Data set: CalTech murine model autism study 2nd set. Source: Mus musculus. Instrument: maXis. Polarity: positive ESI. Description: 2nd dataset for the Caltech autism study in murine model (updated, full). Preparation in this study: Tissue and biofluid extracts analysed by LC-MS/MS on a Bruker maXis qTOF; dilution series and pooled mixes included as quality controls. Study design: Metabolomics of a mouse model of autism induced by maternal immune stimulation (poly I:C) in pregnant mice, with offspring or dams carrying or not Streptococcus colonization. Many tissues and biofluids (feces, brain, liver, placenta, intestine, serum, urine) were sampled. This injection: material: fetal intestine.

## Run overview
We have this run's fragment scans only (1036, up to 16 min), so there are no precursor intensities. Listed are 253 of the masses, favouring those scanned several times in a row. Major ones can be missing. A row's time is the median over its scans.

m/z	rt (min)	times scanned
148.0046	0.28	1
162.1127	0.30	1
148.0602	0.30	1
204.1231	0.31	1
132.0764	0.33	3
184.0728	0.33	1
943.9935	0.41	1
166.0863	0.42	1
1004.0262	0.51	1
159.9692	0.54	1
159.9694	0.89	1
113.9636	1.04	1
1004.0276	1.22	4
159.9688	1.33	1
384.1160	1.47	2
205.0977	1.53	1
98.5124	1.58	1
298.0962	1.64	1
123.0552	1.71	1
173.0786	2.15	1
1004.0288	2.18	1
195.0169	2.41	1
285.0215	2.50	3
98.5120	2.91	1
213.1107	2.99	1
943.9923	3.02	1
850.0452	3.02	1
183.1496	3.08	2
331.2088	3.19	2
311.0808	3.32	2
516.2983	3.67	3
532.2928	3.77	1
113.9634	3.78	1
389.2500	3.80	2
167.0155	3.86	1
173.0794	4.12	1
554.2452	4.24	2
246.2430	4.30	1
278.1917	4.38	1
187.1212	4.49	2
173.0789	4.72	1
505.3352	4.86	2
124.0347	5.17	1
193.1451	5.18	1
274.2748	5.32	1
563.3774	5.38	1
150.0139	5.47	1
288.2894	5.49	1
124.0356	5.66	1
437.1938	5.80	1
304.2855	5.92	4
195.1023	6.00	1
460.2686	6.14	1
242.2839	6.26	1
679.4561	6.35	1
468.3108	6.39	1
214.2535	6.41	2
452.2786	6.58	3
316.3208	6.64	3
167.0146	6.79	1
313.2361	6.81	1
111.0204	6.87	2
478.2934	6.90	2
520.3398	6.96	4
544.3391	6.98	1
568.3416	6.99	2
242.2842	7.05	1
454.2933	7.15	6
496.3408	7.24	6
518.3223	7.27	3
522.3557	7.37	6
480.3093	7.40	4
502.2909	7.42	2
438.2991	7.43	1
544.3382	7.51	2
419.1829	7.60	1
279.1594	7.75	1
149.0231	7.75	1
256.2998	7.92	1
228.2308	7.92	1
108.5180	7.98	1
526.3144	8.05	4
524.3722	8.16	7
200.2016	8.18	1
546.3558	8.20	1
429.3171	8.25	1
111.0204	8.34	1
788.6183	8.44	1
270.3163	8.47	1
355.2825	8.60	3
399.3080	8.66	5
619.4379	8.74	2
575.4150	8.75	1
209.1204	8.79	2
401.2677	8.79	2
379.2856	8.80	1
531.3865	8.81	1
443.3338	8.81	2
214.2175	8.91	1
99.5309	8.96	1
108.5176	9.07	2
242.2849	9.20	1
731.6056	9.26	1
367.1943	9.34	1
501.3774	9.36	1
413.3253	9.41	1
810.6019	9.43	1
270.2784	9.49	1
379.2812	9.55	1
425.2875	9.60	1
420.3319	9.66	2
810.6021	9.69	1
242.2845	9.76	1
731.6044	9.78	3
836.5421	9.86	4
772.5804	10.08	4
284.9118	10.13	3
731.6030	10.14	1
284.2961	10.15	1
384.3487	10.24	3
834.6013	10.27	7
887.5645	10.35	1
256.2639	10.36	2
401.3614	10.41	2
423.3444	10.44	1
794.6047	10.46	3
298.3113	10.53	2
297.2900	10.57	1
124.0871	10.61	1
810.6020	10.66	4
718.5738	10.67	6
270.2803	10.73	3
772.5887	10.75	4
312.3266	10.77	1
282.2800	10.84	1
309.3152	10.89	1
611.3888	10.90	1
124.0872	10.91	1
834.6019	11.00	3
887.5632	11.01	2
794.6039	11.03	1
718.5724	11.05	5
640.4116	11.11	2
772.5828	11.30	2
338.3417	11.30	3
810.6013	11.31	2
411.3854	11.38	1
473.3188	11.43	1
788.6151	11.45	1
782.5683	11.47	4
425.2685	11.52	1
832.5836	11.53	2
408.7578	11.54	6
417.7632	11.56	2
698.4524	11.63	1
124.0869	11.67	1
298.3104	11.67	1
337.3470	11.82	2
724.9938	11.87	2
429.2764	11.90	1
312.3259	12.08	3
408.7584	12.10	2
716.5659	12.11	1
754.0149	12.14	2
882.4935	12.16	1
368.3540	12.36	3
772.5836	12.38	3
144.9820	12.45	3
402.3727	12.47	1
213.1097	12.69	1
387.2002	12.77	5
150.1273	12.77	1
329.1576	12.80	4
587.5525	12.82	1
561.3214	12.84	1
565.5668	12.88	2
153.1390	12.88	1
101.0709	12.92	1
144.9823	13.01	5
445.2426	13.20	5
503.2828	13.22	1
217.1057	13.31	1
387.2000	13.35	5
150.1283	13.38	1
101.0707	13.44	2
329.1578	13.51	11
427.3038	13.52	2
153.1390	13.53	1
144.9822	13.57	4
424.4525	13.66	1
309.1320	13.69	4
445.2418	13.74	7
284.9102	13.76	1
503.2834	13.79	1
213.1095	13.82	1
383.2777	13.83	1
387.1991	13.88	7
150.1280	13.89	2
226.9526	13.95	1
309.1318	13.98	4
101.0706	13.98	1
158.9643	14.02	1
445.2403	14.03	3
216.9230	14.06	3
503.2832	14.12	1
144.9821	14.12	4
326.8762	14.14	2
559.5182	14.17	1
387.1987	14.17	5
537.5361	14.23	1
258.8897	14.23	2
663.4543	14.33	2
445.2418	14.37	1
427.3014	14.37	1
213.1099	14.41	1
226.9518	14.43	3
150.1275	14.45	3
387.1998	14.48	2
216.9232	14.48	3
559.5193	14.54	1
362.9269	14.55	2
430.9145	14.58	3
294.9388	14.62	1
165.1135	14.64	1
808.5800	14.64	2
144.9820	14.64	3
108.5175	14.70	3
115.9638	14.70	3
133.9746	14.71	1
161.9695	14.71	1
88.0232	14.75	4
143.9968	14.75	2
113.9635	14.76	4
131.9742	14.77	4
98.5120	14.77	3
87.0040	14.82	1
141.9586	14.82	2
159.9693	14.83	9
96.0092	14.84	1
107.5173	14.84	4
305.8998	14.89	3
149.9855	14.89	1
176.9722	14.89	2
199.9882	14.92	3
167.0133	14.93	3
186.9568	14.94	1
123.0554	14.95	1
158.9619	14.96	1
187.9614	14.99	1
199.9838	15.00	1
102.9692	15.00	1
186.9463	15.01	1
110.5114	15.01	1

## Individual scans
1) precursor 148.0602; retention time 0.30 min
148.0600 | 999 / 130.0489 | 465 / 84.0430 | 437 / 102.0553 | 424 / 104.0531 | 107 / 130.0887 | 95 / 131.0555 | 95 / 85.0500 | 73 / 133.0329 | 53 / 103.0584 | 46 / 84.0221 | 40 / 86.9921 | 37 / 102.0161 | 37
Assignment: Likely glutamic acid, NC(CCC(=O)O)C(=O)O (C5H9NO4, [M+H]+). Likely class: Carboxylic acids and derivatives. This scan alone may not settle the call.
Peak formulas, by exact mass:
- 148.0600: C5H10NO4+ precursor
- 130.0489: C5H8NO3+ loss of H2O
- 102.0553: C4H8NO2+ loss of CH2O2
Ranked candidates for C5H9NO4 [M+H]+:
- glutamic acid, NC(CCC(=O)O)C(=O)O (86%)
- other (14%)

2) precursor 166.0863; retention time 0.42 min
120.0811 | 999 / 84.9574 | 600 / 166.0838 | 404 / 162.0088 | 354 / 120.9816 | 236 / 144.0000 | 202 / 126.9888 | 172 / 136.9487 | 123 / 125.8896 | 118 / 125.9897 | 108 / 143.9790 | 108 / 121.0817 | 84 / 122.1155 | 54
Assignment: [M+H]+ of C9H11NO2; best candidate, uncertain: Phenylalanine, NC(Cc1ccccc1)C(=O)O. Some main peaks are unassigned, so the spectrum may be mixed.

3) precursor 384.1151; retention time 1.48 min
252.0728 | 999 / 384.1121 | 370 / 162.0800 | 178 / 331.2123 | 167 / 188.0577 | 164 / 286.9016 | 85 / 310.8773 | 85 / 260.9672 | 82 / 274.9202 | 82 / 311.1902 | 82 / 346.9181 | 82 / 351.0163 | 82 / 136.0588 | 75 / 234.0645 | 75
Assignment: [M+H]+ of C14H17N5O8; best candidate, uncertain: S-N6-succinyladenosine, O=C(O)CC(Nc1ncnc2c1ncn2C1OC(CO)C(O)C1O)C(=O)O.
Peak formulas, by exact mass:
- 384.1121: C14H18N5O8+ precursor
- 252.0728: C9H10N5O4+
- 188.0577: C8H6N5O+
- 162.0800: C9H10N2O+•
Ranked candidates for C14H17N5O8 [M+H]+:
- S-N6-succinyladenosine, O=C(O)CC(Nc1ncnc2c1ncn2C1OC(CO)C(O)C1O)C(=O)O (60%)
- other (40%)

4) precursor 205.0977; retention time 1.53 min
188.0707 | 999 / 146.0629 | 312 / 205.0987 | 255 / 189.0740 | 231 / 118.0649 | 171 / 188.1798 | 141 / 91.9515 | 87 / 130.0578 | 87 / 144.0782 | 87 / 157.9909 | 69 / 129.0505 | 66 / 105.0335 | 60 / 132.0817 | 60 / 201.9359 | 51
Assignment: Likely Tryptophan, NC(Cc1c[nH]c2ccccc12)C(=O)O (C11H12N2O2, [M+H]+). This scan alone may not settle the call.
Peak formulas, by exact mass:
- 205.0987: C11H13N2O2+ precursor
- 188.0707: C11H10NO2+ loss of NH3
- 132.0817: C9H10N+ (*Cc1c[nH]c2ccccc12)
- 118.0649: C8H8N+ (*c1c[nH]c2ccccc12)
- 105.0335: C7H5O+
Ranked candidates for C11H12N2O2 [M+H]+:
- Tryptophan, NC(Cc1c[nH]c2ccccc12)C(=O)O (87%)
- other (13%)

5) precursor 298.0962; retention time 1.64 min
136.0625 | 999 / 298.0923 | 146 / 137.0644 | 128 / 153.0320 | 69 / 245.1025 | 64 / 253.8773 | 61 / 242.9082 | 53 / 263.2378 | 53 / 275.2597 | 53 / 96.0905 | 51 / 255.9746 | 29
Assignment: [M+H]+ of C11H15N5O3S; best candidate, uncertain: 5'-methylthioadenosine, CSCC1OC(n2cnc3c(N)ncnc32)C(O)C1O. This scan alone may not settle the call.
Peak formulas, by exact mass:
- 136.0625: C5H6N5+
Ranked candidates for C11H15N5O3S [M+H]+:
- 5'-methylthioadenosine, CSCC1OC(n2cnc3c(N)ncnc32)C(O)C1O (67%)
- other (33%)

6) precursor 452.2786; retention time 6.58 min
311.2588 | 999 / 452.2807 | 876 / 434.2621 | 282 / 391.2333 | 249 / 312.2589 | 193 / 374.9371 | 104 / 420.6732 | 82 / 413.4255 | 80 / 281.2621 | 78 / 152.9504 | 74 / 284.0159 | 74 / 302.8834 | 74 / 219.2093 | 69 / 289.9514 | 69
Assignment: lysophosphatidylethanolamine; LPE 16:1; C21H42NO7P; [M+H]+.
Peak formulas, by exact mass:
- 452.2807: C21H43NO7P+ precursor
- 311.2588: C19H35O3+

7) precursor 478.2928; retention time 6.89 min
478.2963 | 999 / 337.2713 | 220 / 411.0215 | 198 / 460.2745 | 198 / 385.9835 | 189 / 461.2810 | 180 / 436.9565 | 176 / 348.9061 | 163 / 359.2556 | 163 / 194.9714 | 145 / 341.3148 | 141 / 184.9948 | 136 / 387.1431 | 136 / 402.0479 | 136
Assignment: lysophosphatidylethanolamine; LPE 18:2; C23H44NO7P; [M+H]+. Double-bond position and branching are not determined.

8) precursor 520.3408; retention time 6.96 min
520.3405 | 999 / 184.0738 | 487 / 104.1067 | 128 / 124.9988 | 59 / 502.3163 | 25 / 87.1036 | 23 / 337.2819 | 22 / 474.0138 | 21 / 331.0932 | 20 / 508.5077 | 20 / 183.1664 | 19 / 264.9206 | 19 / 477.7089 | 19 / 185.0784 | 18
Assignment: lysophosphatidylcholine; LPC 18:2; C26H50NO7P; [M+H]+.
Peak formulas, by exact mass:
- 520.3405: C26H51NO7P+ precursor
- 184.0738: C5H15NO4P+
- 124.9988: C2H6O4P+
- 104.1067: C5H14NO+

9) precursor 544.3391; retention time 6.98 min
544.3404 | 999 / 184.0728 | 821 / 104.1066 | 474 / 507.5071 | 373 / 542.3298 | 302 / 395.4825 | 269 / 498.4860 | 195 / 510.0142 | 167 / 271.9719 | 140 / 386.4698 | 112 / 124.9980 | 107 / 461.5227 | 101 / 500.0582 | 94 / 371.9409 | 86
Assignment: Fragments are those of a lysophosphatidylcholine. Mass fits LPC 20:4, C28H50NO7P, as [M+H]+. The chain is known only by its carbons and double bonds.
Peak formulas, by exact mass:
- 544.3404: C28H51NO7P+ precursor
- 184.0728: C5H15NO4P+
- 104.1066: C5H14NO+

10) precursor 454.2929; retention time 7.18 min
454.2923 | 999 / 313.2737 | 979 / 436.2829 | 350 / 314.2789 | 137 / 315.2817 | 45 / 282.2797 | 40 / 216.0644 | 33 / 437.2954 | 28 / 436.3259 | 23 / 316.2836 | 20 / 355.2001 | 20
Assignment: LPE 16:0, C21H44NO7P, [M+H]+; lysophosphatidylethanolamine by its class-specific fragments.
Peak formulas, by exact mass:
- 454.2923: C21H45NO7P+ precursor
- 436.2829: C21H43NO6P+ loss of H2O
- 313.2737: C19H37O3+
- 282.2797: C18H36NO+

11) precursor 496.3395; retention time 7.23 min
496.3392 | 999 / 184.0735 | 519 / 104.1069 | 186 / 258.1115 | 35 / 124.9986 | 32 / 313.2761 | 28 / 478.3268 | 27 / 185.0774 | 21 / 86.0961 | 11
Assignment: LPC 16:0, C24H50NO7P, [M+H]+; lysophosphatidylcholine by its class-specific fragments.
Peak formulas, by exact mass:
- 496.3392: C24H51NO7P+ precursor
- 478.3268: C24H49NO6P+ loss of H2O
- 313.2761: C19H37O3+
- 184.0735: C5H15NO4P+
- 104.1069: C5H14NO+

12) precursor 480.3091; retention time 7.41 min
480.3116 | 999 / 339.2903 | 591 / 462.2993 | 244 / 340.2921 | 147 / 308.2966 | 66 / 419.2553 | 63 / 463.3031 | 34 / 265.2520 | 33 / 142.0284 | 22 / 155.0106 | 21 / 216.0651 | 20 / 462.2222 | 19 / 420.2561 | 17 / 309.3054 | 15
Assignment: Fragments are those of a lysophosphatidylethanolamine. Mass fits LPE 18:1, C23H46NO7P, as [M+H]+. Double-bond position and branching are not determined.
Peak formulas, by exact mass:
- 480.3116: C23H47NO7P+ precursor
- 462.2993: C23H45NO6P+ loss of H2O
- 419.2553: C21H40O6P+ loss of C2H7NO
- 339.2903: C21H39O3+
- 308.2966: C20H38NO+
- 265.2520: C18H33O+

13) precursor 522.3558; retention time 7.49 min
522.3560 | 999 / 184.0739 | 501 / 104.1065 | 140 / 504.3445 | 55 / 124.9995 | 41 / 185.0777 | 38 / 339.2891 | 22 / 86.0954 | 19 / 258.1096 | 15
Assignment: LPC 18:1, C26H52NO7P, [M+H]+; lysophosphatidylcholine by its class-specific fragments.
Peak formulas, by exact mass:
- 522.3560: C26H53NO7P+ precursor
- 504.3445: C26H51NO6P+ loss of H2O
- 339.2891: C21H39O3+
- 184.0739: C5H15NO4P+
- 124.9995: C2H6O4P+
- 104.1065: C5H14NO+

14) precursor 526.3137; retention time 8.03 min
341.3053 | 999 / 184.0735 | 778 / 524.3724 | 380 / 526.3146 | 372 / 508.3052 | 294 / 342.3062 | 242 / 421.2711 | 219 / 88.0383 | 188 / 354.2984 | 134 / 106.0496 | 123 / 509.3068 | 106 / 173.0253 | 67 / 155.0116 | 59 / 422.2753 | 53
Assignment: [M+H]+ of LPS 18:0, C24H48NO9P.
Peak formulas, by exact mass:
- 526.3146: C24H49NO9P+ precursor
- 508.3052: C24H47NO8P+ loss of H2O
- 421.2711: C21H42O6P+
- 354.2984: C21H40NO3+
- 341.3053: C21H41O3+
- 184.0735: C5H15NO4P+
- 155.0116: C3H8O5P+
- 106.0496: C3H8NO3+
- 88.0383: C3H6NO2+

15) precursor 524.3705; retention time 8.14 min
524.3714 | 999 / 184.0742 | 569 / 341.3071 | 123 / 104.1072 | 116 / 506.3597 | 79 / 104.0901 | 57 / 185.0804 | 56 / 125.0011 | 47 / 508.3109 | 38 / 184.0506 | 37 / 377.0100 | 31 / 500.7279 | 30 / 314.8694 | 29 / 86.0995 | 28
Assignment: Fragments are those of a lysophosphatidylcholine. Mass fits LPC 18:0, C26H54NO7P, as [M+H]+.
Peak formulas, by exact mass:
- 524.3714: C26H55NO7P+ precursor
- 506.3597: C26H53NO6P+ loss of H2O
- 341.3071: C21H41O3+
- 184.0742: C5H15NO4P+
- 125.0011: C2H6O4P+
- 104.1072: C5H14NO+

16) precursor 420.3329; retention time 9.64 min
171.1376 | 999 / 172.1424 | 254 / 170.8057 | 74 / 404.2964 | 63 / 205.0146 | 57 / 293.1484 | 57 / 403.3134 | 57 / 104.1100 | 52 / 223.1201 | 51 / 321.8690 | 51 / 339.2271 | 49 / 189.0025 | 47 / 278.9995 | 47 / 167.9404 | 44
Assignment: [M+NH4]+ of C22H42O6; probably Triethylene glycol bis(2-ethylhexanoate), CCCCC(CC)C(=O)OCCOCCOCCOC(=O)C(CC)CCCC or a near isomer.
Peak formulas, by exact mass:
- 171.1376: C10H19O2+
Ranked candidates for C22H42O6 [M+NH4]+:
- Triethylene glycol bis(2-ethylhexanoate), CCCCC(CC)C(=O)OCCOCCOCCOC(=O)C(CC)CCCC (43%)
- 2-[2-(2-octanoyloxyethoxy)ethoxy]ethyl octanoate, CCCCCCCC(=O)OCCOCCOCCOC(=O)CCCCCCC (4%)
- 2-[2-[2-(2-ethylhexanoyloxy)ethoxy]ethoxy]ethyl octanoate, CCCCCCCC(=O)OCCOCCOCCOC(=O)C(CC)CCCC (3%)
- other (50%)

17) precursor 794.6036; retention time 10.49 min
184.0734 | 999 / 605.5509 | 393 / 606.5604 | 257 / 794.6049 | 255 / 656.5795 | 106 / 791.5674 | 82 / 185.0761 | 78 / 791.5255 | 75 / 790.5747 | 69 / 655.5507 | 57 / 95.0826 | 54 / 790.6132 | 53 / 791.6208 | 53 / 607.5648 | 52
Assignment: [M+H]+ of PC O-38:5, C46H84NO7P (rule-based lipid annotation). Only the total of carbons and double bonds is known.
Peak formulas, by exact mass:
- 794.6049: C46H85NO7P+ precursor
- 605.5509: C39H73O4+
- 184.0734: C5H15NO4P+

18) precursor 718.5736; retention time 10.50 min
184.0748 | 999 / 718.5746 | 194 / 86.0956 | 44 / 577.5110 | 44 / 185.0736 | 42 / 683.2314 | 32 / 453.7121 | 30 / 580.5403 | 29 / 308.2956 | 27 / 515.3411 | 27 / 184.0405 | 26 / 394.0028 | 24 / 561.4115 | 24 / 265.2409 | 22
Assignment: Lipid: PC O-32:1 (C40H80NO7P, [M+H]+).
Peak formulas, by exact mass:
- 718.5746: C40H81NO7P+ precursor
- 86.0956: C5H12N+

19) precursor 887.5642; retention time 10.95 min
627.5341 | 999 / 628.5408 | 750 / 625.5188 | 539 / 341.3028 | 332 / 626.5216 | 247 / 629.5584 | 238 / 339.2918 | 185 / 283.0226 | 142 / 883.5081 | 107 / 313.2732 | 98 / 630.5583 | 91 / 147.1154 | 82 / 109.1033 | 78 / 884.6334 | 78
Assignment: Likely the lipid PI 38:4 (C47H83O13P, [M+H]+).
Peak formulas, by exact mass:
- 628.5408: C41H72O4+•
- 627.5341: C41H71O4+
- 339.2918: C21H39O3+
- 313.2732: C19H37O3+

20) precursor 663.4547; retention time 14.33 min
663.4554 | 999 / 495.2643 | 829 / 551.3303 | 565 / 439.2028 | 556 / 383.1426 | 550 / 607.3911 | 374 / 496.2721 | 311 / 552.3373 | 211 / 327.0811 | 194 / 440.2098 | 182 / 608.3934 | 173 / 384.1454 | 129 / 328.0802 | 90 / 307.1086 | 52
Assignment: Tris(2,4-di-tert-butylphenyl)phosphate, C42H63O4P, [M+H]+, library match (level 2). SMILES CC(C)(C)c1ccc(OP(=O)(Oc2ccc(C(C)(C)C)cc2C(C)(C)C)Oc2ccc(C(C)(C)C)cc2C(C)(C)C)c(C(C)(C)C)c1.
Peak formulas, by exact mass:
- 663.4554: C42H64O4P+ precursor
- 607.3911: C38H56O4P+ loss of C4H8
- 552.3373: C34H49O4P+•
- 551.3303: C34H48O4P+
- 496.2721: C30H41O4P+•
- 495.2643: C30H40O4P+
- 440.2098: C26H33O4P+•
- 439.2028: C26H32O4P+
- 383.1426: C22H24O4P+

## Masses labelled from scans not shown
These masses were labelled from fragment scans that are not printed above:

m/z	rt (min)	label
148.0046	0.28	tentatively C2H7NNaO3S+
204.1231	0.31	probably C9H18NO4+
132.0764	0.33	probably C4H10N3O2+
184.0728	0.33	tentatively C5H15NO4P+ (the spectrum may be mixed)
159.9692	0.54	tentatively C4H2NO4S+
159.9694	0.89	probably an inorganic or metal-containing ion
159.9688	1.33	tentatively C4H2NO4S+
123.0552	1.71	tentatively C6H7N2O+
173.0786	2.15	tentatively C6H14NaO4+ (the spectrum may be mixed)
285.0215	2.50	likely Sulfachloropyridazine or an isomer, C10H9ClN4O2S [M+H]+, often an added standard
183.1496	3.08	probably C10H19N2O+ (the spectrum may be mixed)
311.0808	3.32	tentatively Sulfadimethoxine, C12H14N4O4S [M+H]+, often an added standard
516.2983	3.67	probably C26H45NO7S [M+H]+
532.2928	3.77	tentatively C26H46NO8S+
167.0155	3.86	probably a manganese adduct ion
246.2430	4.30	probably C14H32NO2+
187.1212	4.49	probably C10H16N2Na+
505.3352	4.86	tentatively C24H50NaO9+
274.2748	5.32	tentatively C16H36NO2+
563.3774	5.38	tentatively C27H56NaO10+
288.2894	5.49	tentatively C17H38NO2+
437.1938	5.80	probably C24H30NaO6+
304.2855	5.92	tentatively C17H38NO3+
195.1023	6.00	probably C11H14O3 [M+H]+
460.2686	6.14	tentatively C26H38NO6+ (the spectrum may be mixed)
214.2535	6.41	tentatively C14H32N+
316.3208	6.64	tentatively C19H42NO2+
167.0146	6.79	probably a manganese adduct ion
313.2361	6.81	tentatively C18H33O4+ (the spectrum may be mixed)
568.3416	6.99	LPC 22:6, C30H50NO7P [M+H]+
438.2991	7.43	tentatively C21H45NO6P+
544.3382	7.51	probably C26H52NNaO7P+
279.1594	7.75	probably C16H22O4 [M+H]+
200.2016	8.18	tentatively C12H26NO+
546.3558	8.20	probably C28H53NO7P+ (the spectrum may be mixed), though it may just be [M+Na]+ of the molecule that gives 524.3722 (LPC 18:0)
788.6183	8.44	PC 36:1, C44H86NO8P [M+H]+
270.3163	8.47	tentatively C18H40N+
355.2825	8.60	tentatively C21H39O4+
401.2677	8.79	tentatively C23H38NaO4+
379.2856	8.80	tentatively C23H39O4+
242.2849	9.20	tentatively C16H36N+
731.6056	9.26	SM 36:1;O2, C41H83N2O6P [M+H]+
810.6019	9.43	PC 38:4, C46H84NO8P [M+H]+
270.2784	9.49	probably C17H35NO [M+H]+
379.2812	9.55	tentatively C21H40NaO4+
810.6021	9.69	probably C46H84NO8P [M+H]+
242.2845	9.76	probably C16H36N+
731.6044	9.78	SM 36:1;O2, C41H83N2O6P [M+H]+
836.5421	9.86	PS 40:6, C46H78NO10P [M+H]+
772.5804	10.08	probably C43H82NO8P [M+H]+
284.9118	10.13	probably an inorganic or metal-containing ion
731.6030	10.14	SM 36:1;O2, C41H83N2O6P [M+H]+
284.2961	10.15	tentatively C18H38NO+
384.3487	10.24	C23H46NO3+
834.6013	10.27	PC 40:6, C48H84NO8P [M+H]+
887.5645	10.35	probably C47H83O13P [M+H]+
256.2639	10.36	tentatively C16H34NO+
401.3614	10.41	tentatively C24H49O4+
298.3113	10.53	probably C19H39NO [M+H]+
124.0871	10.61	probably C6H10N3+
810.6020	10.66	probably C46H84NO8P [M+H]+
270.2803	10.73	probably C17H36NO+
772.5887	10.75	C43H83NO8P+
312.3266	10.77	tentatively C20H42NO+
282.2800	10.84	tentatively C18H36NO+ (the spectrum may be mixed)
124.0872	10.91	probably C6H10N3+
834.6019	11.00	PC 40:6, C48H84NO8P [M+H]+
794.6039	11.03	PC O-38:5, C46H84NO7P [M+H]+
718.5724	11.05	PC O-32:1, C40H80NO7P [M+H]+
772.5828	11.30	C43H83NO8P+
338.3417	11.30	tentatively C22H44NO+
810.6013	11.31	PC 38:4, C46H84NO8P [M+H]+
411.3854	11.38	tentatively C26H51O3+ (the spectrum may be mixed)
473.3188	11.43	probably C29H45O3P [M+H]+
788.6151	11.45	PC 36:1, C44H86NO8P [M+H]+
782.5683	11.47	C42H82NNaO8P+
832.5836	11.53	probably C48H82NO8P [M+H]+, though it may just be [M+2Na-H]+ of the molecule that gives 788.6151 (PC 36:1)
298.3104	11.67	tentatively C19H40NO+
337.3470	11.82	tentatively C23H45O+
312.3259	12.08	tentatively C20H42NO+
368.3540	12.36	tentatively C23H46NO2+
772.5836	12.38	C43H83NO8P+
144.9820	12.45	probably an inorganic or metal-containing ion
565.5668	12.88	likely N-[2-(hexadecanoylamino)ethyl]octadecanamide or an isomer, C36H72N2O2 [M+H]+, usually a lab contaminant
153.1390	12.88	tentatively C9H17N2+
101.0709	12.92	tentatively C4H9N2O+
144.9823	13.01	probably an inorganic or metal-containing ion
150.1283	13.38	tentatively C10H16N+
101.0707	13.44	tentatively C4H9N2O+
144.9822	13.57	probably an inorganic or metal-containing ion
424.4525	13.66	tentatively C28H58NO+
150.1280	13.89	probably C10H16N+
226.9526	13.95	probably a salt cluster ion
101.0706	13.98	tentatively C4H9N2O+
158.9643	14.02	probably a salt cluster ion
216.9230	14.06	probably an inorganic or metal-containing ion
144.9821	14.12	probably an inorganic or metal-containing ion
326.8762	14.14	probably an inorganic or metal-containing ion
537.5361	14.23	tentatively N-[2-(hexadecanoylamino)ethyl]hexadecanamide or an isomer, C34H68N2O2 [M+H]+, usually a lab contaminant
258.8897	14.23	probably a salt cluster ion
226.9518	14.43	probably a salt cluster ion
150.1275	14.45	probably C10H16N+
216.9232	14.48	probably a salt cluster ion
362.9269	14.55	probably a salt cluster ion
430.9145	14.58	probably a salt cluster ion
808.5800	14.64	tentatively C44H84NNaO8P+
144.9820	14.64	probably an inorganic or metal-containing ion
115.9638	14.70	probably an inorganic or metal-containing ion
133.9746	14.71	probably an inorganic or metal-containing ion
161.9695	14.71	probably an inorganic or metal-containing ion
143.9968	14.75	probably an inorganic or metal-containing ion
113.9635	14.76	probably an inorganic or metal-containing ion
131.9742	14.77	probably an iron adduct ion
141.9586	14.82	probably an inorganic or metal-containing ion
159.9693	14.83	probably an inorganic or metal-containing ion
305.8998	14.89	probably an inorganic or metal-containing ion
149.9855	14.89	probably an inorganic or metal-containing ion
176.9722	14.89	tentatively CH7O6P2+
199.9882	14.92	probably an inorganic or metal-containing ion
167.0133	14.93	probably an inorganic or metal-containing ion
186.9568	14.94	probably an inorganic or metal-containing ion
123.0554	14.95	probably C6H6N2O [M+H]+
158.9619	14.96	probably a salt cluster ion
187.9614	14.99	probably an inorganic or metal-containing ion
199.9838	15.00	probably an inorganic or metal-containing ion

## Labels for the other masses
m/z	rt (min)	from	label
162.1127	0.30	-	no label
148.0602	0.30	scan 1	likely glutamic acid, C5H9NO4 [M+H]+
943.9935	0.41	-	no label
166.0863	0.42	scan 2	tentatively Phenylalanine, C9H11NO2 [M+H]+ (the spectrum may be mixed)
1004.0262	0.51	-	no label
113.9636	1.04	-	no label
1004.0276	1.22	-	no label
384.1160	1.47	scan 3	tentatively S-N6-succinyladenosine, C14H17N5O8 [M+H]+
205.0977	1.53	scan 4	likely Tryptophan, C11H12N2O2 [M+H]+
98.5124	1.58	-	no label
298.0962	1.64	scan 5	tentatively 5'-methylthioadenosine, C11H15N5O3S [M+H]+
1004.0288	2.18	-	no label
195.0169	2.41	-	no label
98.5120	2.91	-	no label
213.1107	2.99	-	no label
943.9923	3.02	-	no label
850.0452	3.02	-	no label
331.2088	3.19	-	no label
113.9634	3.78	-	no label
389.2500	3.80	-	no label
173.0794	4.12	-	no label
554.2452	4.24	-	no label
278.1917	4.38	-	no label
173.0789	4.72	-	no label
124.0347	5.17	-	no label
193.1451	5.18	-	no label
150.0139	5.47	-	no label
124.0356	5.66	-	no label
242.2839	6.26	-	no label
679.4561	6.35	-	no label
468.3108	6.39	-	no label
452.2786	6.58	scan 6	LPE 16:1, C21H42NO7P [M+H]+
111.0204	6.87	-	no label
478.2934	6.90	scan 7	LPE 18:2, C23H44NO7P [M+H]+
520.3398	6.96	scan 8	LPC 18:2, C26H50NO7P [M+H]+
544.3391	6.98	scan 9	LPC 20:4, C28H50NO7P [M+H]+
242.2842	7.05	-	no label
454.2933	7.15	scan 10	LPE 16:0, C21H44NO7P [M+H]+
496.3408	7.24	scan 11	LPC 16:0, C24H50NO7P [M+H]+
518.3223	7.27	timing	probably [M+Na]+ of the molecule that gives 496.3408 (LPC 16:0)
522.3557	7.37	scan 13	LPC 18:1, C26H52NO7P [M+H]+
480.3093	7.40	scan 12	LPE 18:1, C23H46NO7P [M+H]+
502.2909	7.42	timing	probably [M+Na]+ of the molecule that gives 480.3093 (LPE 18:1)
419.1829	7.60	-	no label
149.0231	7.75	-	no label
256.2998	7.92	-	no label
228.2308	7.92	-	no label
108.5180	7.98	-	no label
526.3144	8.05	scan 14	LPS 18:0, C24H48NO9P [M+H]+
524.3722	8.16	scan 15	LPC 18:0, C26H54NO7P [M+H]+
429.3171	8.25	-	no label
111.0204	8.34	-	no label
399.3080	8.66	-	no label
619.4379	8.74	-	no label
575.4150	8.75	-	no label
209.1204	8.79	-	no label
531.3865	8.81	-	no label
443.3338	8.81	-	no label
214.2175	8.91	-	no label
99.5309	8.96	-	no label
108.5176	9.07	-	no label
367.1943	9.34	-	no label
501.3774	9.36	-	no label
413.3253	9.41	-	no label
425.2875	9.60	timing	probably [M+Na]+ of the molecule that gives 420.3319 (likely Triethylene glycol bis(2-ethylhexanoate) or an isomer), usually a lab contaminant
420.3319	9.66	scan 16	likely Triethylene glycol bis(2-ethylhexanoate) or an isomer, C22H42O6 [M+NH4]+, usually a lab contaminant
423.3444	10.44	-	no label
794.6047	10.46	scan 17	PC O-38:5, C46H84NO7P [M+H]+
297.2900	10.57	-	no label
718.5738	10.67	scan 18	PC O-32:1, C40H80NO7P [M+H]+
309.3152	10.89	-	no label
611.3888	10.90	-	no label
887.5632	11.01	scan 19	likely PI 38:4, C47H83O13P [M+H]+
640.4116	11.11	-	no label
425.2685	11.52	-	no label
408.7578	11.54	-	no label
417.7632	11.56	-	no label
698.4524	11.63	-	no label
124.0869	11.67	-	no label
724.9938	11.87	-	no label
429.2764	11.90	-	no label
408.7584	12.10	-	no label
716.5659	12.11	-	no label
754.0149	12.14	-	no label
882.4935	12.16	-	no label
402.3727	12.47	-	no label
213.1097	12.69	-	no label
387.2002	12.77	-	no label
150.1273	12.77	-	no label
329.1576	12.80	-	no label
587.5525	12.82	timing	probably [M+Na]+ of the molecule that gives 565.5668 (likely N-[2-(hexadecanoylamino)ethyl]octadecanamide or an isomer), usually a lab contaminant
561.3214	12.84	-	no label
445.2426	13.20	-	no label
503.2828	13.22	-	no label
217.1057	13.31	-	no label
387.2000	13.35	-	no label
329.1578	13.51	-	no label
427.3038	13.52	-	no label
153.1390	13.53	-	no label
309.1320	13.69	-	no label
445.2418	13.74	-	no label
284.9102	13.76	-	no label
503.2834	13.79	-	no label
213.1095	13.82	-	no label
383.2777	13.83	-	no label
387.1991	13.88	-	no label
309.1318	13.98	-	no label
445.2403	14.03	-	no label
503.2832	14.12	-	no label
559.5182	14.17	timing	probably [M+Na]+ of the molecule that gives 537.5361 (tentatively N-[2-(hexadecanoylamino)ethyl]hexadecanamide or an isomer), usually a lab contaminant
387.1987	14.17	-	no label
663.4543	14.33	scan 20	putatively Tris(2,4-di-tert-butylphenyl)phosphate, C42H63O4P [M+H]+, usually a lab contaminant
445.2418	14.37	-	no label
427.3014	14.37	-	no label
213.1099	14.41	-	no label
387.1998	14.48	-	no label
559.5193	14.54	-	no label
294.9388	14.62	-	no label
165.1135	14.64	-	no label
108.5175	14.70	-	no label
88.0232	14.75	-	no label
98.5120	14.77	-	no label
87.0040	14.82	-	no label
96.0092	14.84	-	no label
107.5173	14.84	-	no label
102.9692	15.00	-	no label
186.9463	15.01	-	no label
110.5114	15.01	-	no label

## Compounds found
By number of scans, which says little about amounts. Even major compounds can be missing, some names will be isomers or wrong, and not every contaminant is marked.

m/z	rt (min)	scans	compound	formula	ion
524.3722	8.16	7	LPC 18:0	C26H54NO7P	[M+H]+
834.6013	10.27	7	PC 40:6	C48H84NO8P	[M+H]+
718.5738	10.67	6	PC O-32:1	C40H80NO7P	[M+H]+
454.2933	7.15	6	LPE 16:0	C21H44NO7P	[M+H]+
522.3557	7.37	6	LPC 18:1	C26H52NO7P	[M+H]+
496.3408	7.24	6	LPC 16:0	C24H50NO7P	[M+H]+
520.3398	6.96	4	LPC 18:2	C26H50NO7P	[M+H]+
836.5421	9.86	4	PS 40:6	C46H78NO10P	[M+H]+
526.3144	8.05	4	LPS 18:0	C24H48NO9P	[M+H]+
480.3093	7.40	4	LPE 18:1	C23H46NO7P	[M+H]+
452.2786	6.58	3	LPE 16:1	C21H42NO7P	[M+H]+
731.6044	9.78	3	SM 36:1;O2	C41H83N2O6P	[M+H]+
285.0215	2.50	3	likely Sulfachloropyridazine or an isomer, often an added standard	C10H9ClN4O2S	[M+H]+
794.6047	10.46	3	PC O-38:5	C46H84NO7P	[M+H]+
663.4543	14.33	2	putatively Tris(2,4-di-tert-butylphenyl)phosphate, usually a lab contaminant	C42H63O4P	[M+H]+
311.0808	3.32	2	tentatively Sulfadimethoxine, often an added standard	C12H14N4O4S	[M+H]+
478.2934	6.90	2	LPE 18:2	C23H44NO7P	[M+H]+
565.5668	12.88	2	likely N-[2-(hexadecanoylamino)ethyl]octadecanamide or an isomer, usually a lab contaminant	C36H72N2O2	[M+H]+
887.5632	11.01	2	likely PI 38:4	C47H83O13P	[M+H]+
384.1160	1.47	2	tentatively S-N6-succinyladenosine	C14H17N5O8	[M+H]+
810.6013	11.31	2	PC 38:4	C46H84NO8P	[M+H]+
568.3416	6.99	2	LPC 22:6	C30H50NO7P	[M+H]+
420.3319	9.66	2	likely Triethylene glycol bis(2-ethylhexanoate) or an isomer, usually a lab contaminant	C22H42O6	[M+NH4]+
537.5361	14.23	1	tentatively N-[2-(hexadecanoylamino)ethyl]hexadecanamide or an isomer, usually a lab contaminant	C34H68N2O2	[M+H]+
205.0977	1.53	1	likely Tryptophan	C11H12N2O2	[M+H]+
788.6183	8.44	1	PC 36:1	C44H86NO8P	[M+H]+
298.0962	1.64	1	tentatively 5'-methylthioadenosine	C11H15N5O3S	[M+H]+
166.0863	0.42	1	tentatively Phenylalanine (the spectrum may be mixed)	C9H11NO2	[M+H]+
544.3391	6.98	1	LPC 20:4	C28H50NO7P	[M+H]+
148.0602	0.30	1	likely glutamic acid	C5H9NO4	[M+H]+